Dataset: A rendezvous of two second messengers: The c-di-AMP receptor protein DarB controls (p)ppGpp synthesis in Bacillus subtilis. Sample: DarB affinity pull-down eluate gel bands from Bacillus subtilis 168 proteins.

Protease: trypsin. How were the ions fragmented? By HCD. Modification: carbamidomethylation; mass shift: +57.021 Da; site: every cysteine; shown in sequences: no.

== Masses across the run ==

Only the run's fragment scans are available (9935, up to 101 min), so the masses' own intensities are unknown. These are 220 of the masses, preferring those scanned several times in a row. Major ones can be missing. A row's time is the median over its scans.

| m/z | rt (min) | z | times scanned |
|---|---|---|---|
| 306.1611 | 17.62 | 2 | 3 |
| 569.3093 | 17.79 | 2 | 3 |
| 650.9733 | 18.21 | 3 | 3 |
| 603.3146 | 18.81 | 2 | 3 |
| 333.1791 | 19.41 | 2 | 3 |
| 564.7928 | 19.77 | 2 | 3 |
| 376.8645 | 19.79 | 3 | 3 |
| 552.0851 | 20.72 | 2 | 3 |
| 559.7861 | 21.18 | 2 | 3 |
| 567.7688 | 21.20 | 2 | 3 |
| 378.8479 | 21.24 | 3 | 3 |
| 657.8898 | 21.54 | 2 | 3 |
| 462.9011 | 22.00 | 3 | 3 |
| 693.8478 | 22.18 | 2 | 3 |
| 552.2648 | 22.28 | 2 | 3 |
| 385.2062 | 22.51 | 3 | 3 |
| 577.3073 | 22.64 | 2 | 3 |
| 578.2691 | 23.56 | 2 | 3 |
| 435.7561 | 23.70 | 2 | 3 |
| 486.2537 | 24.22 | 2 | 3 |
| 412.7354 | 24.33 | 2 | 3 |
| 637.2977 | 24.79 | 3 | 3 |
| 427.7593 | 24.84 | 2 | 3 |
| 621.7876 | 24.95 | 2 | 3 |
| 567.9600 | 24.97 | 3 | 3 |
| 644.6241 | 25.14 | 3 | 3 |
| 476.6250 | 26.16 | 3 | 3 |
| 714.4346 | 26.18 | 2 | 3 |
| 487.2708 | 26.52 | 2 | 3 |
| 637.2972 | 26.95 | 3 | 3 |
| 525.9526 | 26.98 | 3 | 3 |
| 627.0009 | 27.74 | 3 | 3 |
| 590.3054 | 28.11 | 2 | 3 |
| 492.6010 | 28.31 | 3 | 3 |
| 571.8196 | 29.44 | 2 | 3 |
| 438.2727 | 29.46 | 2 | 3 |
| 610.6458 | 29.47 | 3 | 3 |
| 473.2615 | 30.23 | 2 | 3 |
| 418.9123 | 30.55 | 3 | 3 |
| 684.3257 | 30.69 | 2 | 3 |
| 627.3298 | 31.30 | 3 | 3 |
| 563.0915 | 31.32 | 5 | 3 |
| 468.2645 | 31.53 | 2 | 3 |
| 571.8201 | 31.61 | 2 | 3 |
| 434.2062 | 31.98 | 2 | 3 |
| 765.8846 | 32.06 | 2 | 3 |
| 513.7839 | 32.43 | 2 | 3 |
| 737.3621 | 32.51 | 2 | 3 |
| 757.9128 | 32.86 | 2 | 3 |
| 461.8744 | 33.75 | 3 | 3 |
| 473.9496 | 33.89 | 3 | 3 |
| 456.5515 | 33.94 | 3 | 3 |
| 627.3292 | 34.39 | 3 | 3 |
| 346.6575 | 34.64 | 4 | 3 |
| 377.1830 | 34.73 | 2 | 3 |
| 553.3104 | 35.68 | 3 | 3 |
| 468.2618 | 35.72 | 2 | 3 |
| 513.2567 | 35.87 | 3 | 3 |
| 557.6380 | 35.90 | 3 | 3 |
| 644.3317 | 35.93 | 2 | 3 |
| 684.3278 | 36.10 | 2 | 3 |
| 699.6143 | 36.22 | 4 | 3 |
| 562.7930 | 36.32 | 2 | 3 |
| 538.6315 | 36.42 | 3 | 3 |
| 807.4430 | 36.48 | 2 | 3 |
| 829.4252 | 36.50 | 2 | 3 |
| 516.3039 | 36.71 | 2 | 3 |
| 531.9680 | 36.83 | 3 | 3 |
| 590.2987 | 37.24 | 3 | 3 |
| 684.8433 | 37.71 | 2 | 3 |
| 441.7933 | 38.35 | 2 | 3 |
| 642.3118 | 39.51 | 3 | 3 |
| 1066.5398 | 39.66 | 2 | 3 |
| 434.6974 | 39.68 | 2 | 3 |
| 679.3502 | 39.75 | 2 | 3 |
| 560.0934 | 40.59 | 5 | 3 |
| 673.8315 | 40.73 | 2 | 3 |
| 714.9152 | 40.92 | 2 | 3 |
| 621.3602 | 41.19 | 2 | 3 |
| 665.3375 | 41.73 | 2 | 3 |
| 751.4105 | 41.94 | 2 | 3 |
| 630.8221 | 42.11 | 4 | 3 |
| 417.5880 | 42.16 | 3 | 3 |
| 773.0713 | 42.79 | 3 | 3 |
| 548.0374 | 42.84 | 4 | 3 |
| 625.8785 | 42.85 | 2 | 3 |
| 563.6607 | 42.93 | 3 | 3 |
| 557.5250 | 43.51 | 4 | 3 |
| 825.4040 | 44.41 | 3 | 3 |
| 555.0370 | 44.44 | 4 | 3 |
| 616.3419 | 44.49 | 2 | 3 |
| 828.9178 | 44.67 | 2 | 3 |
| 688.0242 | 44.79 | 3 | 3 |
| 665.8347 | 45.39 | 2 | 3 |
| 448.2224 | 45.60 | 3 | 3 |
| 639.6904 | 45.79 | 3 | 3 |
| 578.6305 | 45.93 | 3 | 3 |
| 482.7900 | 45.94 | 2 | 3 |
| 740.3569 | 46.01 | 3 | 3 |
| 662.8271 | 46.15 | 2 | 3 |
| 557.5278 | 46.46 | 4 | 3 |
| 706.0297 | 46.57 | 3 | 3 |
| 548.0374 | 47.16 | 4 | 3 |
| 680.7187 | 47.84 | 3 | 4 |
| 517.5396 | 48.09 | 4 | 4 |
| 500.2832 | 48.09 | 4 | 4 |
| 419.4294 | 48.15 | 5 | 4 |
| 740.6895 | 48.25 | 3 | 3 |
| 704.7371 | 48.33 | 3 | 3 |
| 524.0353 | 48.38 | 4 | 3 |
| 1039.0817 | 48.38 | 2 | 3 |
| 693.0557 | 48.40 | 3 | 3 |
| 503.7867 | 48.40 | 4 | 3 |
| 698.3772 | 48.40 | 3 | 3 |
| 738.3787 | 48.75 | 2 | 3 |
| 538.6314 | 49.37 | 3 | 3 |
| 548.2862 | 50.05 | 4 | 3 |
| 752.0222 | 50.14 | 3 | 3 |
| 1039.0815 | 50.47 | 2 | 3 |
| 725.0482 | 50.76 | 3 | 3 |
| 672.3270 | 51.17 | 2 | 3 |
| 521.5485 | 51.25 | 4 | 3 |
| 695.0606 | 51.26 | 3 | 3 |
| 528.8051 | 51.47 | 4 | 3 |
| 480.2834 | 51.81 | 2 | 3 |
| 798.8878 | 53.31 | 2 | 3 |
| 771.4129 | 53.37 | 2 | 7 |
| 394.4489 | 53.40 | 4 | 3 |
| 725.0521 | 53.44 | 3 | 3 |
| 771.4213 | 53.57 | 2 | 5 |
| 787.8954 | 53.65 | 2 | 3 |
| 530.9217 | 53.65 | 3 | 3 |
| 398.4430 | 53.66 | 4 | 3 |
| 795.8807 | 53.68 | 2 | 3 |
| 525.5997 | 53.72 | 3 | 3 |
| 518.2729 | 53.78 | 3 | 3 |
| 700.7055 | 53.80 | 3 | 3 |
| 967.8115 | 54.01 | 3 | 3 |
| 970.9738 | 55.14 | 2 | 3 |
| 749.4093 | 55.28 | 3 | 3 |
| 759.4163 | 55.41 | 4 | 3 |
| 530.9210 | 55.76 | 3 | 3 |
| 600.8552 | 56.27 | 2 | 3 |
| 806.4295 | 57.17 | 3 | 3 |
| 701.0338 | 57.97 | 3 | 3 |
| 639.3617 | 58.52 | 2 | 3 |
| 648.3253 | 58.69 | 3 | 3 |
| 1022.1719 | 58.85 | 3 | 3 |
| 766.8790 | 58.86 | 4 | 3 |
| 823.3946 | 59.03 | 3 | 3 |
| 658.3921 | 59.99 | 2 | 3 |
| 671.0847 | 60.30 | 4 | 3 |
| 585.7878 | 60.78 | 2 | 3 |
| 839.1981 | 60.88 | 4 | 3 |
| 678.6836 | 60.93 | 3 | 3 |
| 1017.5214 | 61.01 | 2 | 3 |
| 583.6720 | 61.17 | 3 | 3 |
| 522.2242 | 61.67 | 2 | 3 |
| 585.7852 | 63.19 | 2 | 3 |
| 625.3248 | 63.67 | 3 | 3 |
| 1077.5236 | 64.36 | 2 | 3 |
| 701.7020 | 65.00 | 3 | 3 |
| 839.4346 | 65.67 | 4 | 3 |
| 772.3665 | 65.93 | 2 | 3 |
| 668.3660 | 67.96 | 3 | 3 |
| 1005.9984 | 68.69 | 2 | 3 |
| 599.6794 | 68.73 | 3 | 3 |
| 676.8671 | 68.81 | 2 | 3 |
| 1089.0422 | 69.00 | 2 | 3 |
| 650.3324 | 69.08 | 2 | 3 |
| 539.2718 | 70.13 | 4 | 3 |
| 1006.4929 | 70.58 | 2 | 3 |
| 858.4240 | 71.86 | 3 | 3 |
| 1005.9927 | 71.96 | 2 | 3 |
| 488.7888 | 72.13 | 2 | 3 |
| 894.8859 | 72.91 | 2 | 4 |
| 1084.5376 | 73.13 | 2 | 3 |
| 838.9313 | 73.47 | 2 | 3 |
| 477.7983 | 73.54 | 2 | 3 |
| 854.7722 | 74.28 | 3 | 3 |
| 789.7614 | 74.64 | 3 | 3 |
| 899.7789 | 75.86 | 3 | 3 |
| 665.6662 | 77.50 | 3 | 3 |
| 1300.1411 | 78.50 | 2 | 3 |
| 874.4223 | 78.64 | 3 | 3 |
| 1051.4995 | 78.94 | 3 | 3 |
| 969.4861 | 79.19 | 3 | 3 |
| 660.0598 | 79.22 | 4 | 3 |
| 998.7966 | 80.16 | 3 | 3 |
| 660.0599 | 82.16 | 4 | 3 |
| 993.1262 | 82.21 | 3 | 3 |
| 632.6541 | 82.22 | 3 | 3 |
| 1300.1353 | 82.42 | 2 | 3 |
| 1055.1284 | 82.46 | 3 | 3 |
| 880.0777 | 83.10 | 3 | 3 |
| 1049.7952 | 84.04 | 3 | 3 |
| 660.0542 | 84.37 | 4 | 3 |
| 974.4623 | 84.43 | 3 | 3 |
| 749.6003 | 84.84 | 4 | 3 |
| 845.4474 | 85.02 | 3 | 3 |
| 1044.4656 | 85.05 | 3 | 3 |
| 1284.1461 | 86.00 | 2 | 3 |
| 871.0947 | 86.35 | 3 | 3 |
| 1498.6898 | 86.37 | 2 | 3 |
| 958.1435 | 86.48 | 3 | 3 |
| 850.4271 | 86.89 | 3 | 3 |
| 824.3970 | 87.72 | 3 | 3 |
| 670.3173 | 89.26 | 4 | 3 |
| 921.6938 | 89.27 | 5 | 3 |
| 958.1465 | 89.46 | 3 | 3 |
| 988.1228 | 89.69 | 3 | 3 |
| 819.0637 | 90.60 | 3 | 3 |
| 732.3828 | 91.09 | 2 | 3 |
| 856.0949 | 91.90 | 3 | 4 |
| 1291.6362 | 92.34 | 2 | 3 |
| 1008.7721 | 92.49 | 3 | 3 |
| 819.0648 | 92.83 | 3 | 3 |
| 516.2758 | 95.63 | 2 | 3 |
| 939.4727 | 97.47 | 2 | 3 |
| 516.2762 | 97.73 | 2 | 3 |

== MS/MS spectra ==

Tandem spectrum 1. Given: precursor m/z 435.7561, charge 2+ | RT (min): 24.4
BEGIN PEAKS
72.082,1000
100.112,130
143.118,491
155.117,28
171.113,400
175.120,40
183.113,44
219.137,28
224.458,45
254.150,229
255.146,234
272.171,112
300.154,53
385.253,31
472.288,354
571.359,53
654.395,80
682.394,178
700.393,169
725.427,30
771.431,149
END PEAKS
First choice: VAT[+27.9949]VSLPR, fairly confident
Fragment matches:
175.120 → y1
272.171 → y2
385.253 → y3
472.288 → y4
571.359 → y5
700.393 → y6
771.431 → y7
171.113 → b2
300.154 → b3
255.146 → y2-17
682.394 → y6-18
143.118 → a2
72.082 → imm. V

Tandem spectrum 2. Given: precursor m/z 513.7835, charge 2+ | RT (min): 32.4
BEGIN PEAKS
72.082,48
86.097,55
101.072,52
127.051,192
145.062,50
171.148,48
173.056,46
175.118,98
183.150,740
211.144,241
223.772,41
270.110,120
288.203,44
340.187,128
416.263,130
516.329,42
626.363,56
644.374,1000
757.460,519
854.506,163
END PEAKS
First choice: GDPLEVQIR, confident
Fragment matches:
175.118 → y1
288.203 → y2
416.263 → y3
644.374 → y5
757.460 → y6
854.506 → y7
173.056 → b2
270.110 → b3
626.363 → y5-18
145.062 → a2
183.150 → internal-PL-28
211.144 → internal-PL
340.187 → internal-PLE
72.082 → imm. V
86.097 → imm. L/I
101.072 → imm. Q

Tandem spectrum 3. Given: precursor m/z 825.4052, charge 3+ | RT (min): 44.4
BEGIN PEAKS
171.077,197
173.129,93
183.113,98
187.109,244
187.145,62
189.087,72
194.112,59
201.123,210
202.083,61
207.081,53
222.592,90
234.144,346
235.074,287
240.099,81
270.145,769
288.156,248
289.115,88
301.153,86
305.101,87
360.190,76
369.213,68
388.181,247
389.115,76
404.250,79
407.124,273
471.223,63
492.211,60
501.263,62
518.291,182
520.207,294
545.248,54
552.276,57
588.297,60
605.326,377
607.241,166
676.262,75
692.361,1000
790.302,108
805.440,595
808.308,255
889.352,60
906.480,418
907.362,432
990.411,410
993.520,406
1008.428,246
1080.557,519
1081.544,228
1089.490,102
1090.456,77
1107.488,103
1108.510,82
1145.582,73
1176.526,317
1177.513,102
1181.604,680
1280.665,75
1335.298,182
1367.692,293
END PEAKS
First choice: M[+15.9949]SGDLSSNVTVSVTSSTISSNVASK, confident
Fragment matches:
234.144 → y2
404.250 → y4
518.291 → y5
605.326 → y6
692.361 → y7
805.440 → y8
906.480 → y9
993.520 → y10
1080.557 → y11
1181.604 → y12
1280.665 → y13
1367.692 → y14
235.074 → b2
407.124 → b4
520.207 → b5
607.241 → b6
808.308 → b8
1008.428 → b10
1107.488 → b11
288.156 → y3-17
501.263 → y5-17
588.297 → y6-17
171.077 → b2-64
389.115 → b4-18
676.262 → b7-18
790.302 → b8-18
990.411 → b10-18
1089.490 → b11-18
1090.456 → b11-17
1176.526 → b12-18
1177.513 → b12-17
207.081 → a2
492.211 → a5
173.129 → internal-LS-28
183.113 → internal-LS-18
187.109 → internal-VS
189.087 → internal-TS
201.123 → internal-LS
202.083 → internal-SN
289.115 → internal-SSN
301.153 → internal-SNV
388.181 → internal-SSNV

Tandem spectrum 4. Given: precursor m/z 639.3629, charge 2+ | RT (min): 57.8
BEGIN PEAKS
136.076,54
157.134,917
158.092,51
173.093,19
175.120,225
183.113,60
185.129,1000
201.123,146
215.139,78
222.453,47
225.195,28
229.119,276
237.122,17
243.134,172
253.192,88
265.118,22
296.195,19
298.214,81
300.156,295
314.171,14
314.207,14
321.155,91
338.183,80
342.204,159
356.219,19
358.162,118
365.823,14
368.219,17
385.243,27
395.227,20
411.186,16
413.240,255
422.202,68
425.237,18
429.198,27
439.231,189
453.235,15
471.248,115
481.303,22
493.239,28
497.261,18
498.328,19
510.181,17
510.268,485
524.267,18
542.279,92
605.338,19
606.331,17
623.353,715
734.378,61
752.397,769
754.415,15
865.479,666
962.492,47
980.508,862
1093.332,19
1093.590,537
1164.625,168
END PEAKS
First choice: LALDLEIATYR, leaning or LALDIEIATYR, doubtful
The sequence fits with Ile and with Leu.
Fragment matches (best match):
175.120 → y1
338.183 → y2
439.231 → y3
510.268 → y4
623.353 → y5
752.397 → y6
865.479 → y7
980.508 → y8
1093.590 → y9
1164.625 → y10
185.129 → b2
298.214 → b3
413.240 → b4
158.092 → y1-17
321.155 → y2-17
422.202 → y3-17
493.239 → y4-17
605.338 → y5-18
606.331 → y5-17
734.378 → y6-18
962.492 → y8-18
395.227 → b4-18
157.134 → a2
385.243 → a4
173.093 → internal-AT
201.123 → internal-LD-28
215.139 → internal-LE-28
229.119 → internal-LD
237.122 → internal-TY-28
243.134 → internal-LE
265.118 → internal-TY
300.156 → internal-ALD
314.171 → internal-EIA
342.204 → internal-LDL
356.219 → internal-LEI
358.162 → internal-DLE
471.248 → internal-LDLE
136.076 → imm. Y

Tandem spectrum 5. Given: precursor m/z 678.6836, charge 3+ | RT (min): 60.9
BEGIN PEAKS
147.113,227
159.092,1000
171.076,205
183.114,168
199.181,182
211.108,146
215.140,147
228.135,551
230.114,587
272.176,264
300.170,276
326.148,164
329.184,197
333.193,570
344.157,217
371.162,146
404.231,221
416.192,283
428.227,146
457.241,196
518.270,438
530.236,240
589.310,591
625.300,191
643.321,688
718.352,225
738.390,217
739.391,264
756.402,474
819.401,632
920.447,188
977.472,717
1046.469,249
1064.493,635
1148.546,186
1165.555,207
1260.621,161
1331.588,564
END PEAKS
First choice: INTQWLLTSGTTEANAWK, confident
Fragment matches:
147.113 → y1
333.193 → y2
404.231 → y3
518.270 → y4
589.310 → y5
718.352 → y6
819.401 → y7
920.447 → y8
977.472 → y9
1064.493 → y10
1165.555 → y11
228.135 → b2
329.184 → b3
457.241 → b4
643.321 → b5
756.402 → b6
1260.621 → y12-18
211.108 → b2-17
738.390 → b6-18
215.140 → internal-LT
230.114 → internal-TQ
272.176 → internal-WL-28
300.170 → internal-WL
326.148 → internal-NTQ-18
344.157 → internal-NTQ
416.192 → internal-TQW
428.227 → internal-QWL
530.236 → internal-NTQW
159.092 → imm. W

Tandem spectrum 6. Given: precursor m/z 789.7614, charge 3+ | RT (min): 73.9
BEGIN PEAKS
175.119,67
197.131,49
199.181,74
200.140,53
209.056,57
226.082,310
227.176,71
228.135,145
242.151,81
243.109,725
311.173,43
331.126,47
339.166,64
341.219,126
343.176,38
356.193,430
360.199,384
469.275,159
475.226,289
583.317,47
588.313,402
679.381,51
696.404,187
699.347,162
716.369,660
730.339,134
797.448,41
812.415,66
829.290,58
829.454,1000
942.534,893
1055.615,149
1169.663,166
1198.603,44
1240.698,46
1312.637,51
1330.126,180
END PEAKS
First choice: NQILNLTTDNANILLQIDNAR, confident
Fragment matches:
175.119 → y1
360.199 → y3
475.226 → y4
588.313 → y5
716.369 → y6
829.454 → y7
942.534 → y8
1055.615 → y9
1169.663 → y10
1240.698 → y11
243.109 → b2
356.193 → b3
469.275 → b4
583.317 → b5
696.404 → b6
797.448 → b7
1198.603 → b11
1312.637 → b12
343.176 → y3-17
699.347 → y6-17
812.415 → y7-17
226.082 → b2-17
339.166 → b3-17
679.381 → b6-17
199.181 → internal-IL-28
200.140 → internal-LN-28
227.176 → internal-IL
228.135 → internal-LN
242.151 → internal-QI
331.126 → internal-TDN
341.219 → internal-ILN

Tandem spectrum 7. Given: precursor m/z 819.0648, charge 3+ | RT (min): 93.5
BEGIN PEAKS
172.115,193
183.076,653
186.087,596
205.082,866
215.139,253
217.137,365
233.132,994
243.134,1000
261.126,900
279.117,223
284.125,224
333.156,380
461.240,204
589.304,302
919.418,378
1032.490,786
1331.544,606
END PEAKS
First choice: M[+15.9949]ISLQSDQLLEATVGQFMIEAD, fairly confident
Fragment matches:
205.082 → y2
261.126 → b2
461.240 → b4
589.304 → b5
919.418 → b8
1032.490 → b9
233.132 → a2
186.087 → internal-GQ
215.139 → internal-LE-28
243.134 → internal-LE
279.117 → internal-FM
333.156 → internal-GQF

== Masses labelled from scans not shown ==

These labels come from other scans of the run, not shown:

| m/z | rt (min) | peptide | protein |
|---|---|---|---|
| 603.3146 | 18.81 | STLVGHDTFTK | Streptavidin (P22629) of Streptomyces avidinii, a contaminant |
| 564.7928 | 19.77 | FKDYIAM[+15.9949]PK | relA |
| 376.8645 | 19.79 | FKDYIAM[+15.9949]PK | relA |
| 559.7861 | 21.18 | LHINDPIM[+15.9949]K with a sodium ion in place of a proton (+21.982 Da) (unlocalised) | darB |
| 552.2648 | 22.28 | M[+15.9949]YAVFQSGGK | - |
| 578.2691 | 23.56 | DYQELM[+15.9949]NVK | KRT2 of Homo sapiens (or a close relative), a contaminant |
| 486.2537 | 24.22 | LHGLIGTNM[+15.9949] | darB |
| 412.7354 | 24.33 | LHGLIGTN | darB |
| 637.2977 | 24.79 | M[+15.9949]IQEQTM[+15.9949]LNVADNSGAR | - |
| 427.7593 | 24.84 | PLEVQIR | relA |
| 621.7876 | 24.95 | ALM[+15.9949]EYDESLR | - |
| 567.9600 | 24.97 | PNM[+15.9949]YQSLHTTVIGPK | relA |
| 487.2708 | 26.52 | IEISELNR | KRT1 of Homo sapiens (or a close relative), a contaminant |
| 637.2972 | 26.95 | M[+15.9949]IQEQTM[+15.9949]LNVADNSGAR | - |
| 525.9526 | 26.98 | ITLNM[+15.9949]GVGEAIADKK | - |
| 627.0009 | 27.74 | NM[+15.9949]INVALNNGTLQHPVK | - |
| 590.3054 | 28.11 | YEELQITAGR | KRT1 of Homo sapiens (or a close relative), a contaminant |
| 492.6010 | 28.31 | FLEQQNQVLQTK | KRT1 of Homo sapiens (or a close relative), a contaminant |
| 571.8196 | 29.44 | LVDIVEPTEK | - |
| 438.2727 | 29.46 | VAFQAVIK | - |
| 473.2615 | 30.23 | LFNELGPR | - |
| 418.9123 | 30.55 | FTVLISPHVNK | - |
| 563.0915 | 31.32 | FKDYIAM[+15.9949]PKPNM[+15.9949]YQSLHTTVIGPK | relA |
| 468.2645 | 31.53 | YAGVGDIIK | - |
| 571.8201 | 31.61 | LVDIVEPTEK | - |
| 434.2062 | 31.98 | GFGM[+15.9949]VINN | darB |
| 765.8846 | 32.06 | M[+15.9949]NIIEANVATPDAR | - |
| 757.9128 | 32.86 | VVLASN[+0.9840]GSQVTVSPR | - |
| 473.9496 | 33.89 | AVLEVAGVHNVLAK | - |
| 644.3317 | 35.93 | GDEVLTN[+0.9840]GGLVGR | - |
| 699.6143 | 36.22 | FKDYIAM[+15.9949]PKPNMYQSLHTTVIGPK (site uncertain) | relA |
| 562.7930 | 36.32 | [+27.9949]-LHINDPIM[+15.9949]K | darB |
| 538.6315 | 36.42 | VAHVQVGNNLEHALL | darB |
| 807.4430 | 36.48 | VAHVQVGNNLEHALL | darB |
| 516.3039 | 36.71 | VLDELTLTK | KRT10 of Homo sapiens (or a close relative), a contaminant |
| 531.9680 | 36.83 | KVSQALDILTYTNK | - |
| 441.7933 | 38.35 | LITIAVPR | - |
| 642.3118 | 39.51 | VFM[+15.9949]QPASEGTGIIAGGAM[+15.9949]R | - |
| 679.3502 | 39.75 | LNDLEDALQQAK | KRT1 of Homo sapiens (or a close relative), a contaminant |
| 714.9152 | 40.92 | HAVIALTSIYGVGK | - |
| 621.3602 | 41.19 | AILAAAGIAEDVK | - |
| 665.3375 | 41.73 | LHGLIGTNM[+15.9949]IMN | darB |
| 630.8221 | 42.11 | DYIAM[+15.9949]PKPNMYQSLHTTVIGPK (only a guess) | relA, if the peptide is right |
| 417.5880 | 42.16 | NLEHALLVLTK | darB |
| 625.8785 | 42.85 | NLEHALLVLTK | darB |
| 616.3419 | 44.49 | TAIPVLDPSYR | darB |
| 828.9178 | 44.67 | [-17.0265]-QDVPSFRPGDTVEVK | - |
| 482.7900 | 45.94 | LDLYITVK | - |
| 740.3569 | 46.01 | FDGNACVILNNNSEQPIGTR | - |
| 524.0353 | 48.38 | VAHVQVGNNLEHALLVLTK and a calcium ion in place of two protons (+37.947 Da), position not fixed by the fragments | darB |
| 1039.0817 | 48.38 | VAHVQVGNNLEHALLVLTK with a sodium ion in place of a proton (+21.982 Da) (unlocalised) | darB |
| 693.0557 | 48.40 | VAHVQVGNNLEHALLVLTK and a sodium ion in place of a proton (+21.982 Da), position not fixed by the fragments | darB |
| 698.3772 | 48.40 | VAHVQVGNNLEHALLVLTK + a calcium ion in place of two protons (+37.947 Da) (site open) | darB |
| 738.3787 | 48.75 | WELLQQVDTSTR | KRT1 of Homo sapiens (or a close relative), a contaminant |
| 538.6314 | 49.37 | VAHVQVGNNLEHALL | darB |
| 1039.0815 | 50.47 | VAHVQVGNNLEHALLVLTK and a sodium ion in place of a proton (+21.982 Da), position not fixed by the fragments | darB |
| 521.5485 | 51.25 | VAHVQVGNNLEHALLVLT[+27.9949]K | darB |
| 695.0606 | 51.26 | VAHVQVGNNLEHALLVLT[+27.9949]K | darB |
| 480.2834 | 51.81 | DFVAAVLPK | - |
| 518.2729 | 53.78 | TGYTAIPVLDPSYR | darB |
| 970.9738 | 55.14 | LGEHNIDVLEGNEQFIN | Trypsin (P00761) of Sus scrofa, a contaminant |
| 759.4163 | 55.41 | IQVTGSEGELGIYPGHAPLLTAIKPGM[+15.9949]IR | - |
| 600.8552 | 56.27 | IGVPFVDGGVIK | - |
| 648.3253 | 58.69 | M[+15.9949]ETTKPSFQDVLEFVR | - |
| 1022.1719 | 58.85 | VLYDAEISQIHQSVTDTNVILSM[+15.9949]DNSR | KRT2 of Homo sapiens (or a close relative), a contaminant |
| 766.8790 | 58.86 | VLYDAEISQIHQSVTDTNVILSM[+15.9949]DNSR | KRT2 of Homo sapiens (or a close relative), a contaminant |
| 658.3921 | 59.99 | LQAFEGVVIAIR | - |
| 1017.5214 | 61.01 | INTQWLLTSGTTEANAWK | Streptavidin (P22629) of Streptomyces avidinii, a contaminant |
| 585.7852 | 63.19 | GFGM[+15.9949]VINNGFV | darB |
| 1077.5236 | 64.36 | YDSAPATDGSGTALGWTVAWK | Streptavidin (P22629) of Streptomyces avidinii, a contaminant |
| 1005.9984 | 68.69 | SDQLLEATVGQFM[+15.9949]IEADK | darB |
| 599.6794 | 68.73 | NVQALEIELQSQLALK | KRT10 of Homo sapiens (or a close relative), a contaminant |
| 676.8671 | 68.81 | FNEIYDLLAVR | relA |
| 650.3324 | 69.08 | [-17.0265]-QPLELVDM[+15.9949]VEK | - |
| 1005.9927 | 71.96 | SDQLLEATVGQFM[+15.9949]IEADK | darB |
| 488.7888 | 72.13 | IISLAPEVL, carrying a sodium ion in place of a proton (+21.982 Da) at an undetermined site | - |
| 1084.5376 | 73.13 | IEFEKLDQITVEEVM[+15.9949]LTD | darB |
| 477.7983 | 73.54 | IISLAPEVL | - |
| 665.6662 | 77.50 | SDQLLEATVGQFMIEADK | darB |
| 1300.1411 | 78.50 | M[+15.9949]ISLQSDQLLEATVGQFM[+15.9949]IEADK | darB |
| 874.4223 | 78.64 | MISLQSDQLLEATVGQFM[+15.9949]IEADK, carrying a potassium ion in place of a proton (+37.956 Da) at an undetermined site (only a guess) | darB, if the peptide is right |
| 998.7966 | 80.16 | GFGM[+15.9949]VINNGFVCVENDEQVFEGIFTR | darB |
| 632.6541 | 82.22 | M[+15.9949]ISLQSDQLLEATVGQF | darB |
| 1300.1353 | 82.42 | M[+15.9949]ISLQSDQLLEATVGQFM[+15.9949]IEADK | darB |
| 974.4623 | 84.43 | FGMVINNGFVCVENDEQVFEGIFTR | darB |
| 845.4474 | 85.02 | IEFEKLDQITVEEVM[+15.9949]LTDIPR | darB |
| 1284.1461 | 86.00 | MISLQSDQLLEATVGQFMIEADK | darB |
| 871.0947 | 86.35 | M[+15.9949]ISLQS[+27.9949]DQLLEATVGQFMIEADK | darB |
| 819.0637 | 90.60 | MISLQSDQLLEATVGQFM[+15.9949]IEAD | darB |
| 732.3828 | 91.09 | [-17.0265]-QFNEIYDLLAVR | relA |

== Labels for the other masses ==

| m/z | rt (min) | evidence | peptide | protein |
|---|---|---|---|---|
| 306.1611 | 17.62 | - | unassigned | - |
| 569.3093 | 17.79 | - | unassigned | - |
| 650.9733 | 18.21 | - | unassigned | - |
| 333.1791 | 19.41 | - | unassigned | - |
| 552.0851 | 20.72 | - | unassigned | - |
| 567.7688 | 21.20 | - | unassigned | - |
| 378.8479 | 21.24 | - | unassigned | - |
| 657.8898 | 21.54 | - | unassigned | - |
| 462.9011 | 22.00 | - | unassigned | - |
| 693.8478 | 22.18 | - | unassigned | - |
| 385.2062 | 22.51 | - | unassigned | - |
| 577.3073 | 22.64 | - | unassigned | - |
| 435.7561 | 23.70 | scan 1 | VAT[+27.9949]VSLPR | Trypsin (P00761) of Sus scrofa, a contaminant |
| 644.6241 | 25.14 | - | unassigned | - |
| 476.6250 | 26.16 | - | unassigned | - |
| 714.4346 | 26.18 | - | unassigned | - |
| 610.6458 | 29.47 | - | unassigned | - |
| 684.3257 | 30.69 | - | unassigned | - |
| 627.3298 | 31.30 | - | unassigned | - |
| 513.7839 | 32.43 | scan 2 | GDPLEVQIR | relA |
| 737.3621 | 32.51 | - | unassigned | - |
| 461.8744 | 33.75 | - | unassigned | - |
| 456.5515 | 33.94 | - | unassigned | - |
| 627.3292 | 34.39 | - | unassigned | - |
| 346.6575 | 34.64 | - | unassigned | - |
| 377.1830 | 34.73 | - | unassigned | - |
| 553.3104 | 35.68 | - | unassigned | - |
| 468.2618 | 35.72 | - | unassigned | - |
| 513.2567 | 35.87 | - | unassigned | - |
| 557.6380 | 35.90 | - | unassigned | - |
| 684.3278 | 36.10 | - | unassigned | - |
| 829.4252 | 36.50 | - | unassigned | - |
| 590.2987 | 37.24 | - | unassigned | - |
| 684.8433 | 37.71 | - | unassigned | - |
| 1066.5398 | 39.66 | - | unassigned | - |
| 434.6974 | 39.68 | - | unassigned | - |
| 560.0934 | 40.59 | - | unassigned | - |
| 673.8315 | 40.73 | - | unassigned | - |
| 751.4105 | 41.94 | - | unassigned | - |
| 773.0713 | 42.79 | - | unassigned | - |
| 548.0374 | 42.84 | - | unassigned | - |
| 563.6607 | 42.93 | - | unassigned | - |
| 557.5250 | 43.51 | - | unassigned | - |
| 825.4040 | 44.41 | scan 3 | M[+15.9949]SGDLSSNVTVSVTSSTISSNVASK | KRT2 of Homo sapiens (or a close relative), a contaminant |
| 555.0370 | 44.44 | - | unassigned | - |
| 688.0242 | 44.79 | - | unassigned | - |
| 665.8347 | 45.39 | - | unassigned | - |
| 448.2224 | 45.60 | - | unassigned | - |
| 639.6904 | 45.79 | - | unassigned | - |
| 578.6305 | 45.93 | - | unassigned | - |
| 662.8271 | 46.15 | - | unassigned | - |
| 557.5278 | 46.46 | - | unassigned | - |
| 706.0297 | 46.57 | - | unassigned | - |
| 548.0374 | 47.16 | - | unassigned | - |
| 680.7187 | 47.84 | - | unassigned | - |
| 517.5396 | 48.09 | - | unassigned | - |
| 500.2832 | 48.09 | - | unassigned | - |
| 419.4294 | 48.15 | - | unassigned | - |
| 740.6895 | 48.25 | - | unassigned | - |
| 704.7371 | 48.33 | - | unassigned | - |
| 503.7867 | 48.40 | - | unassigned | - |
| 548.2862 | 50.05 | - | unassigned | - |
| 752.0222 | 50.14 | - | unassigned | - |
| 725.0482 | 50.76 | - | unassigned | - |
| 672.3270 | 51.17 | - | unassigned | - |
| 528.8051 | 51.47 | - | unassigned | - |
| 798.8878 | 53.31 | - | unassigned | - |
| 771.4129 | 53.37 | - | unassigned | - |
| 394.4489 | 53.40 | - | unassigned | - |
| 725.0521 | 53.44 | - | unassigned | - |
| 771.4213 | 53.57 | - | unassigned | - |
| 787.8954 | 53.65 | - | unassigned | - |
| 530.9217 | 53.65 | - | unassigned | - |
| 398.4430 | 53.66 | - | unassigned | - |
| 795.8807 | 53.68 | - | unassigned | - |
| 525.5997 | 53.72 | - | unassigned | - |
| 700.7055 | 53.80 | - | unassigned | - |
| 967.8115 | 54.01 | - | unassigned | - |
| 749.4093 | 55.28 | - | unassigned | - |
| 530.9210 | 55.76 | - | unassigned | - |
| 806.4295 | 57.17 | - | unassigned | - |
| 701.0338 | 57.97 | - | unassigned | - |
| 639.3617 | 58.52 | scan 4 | LALDLEIATYR (I or L uncertain) | KRT1 of Homo sapiens (or a close relative), a contaminant |
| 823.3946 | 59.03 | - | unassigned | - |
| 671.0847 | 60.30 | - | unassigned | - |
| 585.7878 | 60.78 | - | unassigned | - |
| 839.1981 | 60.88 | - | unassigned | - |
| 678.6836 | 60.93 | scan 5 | INTQWLLTSGTTEANAWK | Streptavidin (P22629) of Streptomyces avidinii, a contaminant |
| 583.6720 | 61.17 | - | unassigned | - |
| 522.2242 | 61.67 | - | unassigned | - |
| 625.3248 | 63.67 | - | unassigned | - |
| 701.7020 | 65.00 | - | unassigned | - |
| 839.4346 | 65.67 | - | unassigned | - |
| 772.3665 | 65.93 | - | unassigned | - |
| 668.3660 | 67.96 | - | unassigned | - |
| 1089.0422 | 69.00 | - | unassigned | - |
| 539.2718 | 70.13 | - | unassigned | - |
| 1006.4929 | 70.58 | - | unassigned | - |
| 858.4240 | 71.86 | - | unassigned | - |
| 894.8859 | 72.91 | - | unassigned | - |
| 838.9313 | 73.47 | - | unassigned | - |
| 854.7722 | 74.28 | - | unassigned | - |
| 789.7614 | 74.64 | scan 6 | NQILNLTTDNANILLQIDNAR | KRT10 of Homo sapiens (or a close relative), a contaminant |
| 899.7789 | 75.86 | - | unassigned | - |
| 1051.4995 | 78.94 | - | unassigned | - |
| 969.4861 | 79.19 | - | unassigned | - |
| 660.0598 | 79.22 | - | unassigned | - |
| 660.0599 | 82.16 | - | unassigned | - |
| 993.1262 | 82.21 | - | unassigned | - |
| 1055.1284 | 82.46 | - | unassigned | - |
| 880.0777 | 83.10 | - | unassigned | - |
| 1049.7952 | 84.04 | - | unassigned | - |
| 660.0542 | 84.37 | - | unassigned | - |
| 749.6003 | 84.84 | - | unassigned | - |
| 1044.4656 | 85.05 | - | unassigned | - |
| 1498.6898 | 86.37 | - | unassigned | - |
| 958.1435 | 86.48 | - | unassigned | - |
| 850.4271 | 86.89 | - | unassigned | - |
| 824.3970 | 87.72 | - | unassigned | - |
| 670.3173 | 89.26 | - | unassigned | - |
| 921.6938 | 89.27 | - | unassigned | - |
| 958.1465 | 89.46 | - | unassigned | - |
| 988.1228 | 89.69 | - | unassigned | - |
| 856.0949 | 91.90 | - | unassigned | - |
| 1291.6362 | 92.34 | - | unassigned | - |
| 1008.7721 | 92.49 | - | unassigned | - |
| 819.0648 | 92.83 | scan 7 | M[+15.9949]ISLQSDQLLEATVGQFMIEAD | darB |
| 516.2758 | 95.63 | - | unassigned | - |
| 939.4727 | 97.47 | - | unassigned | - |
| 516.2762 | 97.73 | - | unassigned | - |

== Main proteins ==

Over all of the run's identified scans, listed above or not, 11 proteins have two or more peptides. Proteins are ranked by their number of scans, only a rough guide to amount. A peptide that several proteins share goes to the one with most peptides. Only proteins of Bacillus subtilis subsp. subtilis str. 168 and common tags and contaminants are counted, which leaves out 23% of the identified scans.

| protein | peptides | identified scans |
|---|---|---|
| Cyclic di-AMP receptor B (darB, O31698) | 65 | 1059 |
| GTP pyrophosphokinase (relA, O54408) | 31 | 151 |
| Keratin, type I cytoskeletal 10 (KRT10, P13645, Homo sapiens), a common contaminant | 45 | 87 |
| Keratin, type II cytoskeletal 2 epidermal (KRT2, P35908, Homo sapiens), a common contaminant | 40 | 67 |
| Keratin, type II cytoskeletal 1 (KRT1, P04264, Homo sapiens), a common contaminant | 36 | 63 |
| Trypsin (P00761, Sus scrofa), a common contaminant | 12 | 52 |
| Streptavidin (P22629, Streptomyces avidinii), a common contaminant | 8 | 30 |
| Keratin, type I cytoskeletal 9 (KRT9, P35527, Homo sapiens), a common contaminant | 19 | 26 |
| Keratin, type II cytoskeletal 5 (KRT5, P13647, Homo sapiens), a common contaminant | 7 | 7 |
| Beta-lactamase (A0A1U7PGS7) | 4 | 6 |
| Keratin, type I cytoskeletal 14 (KRT14, P02533, Homo sapiens), a common contaminant | 4 | 4 |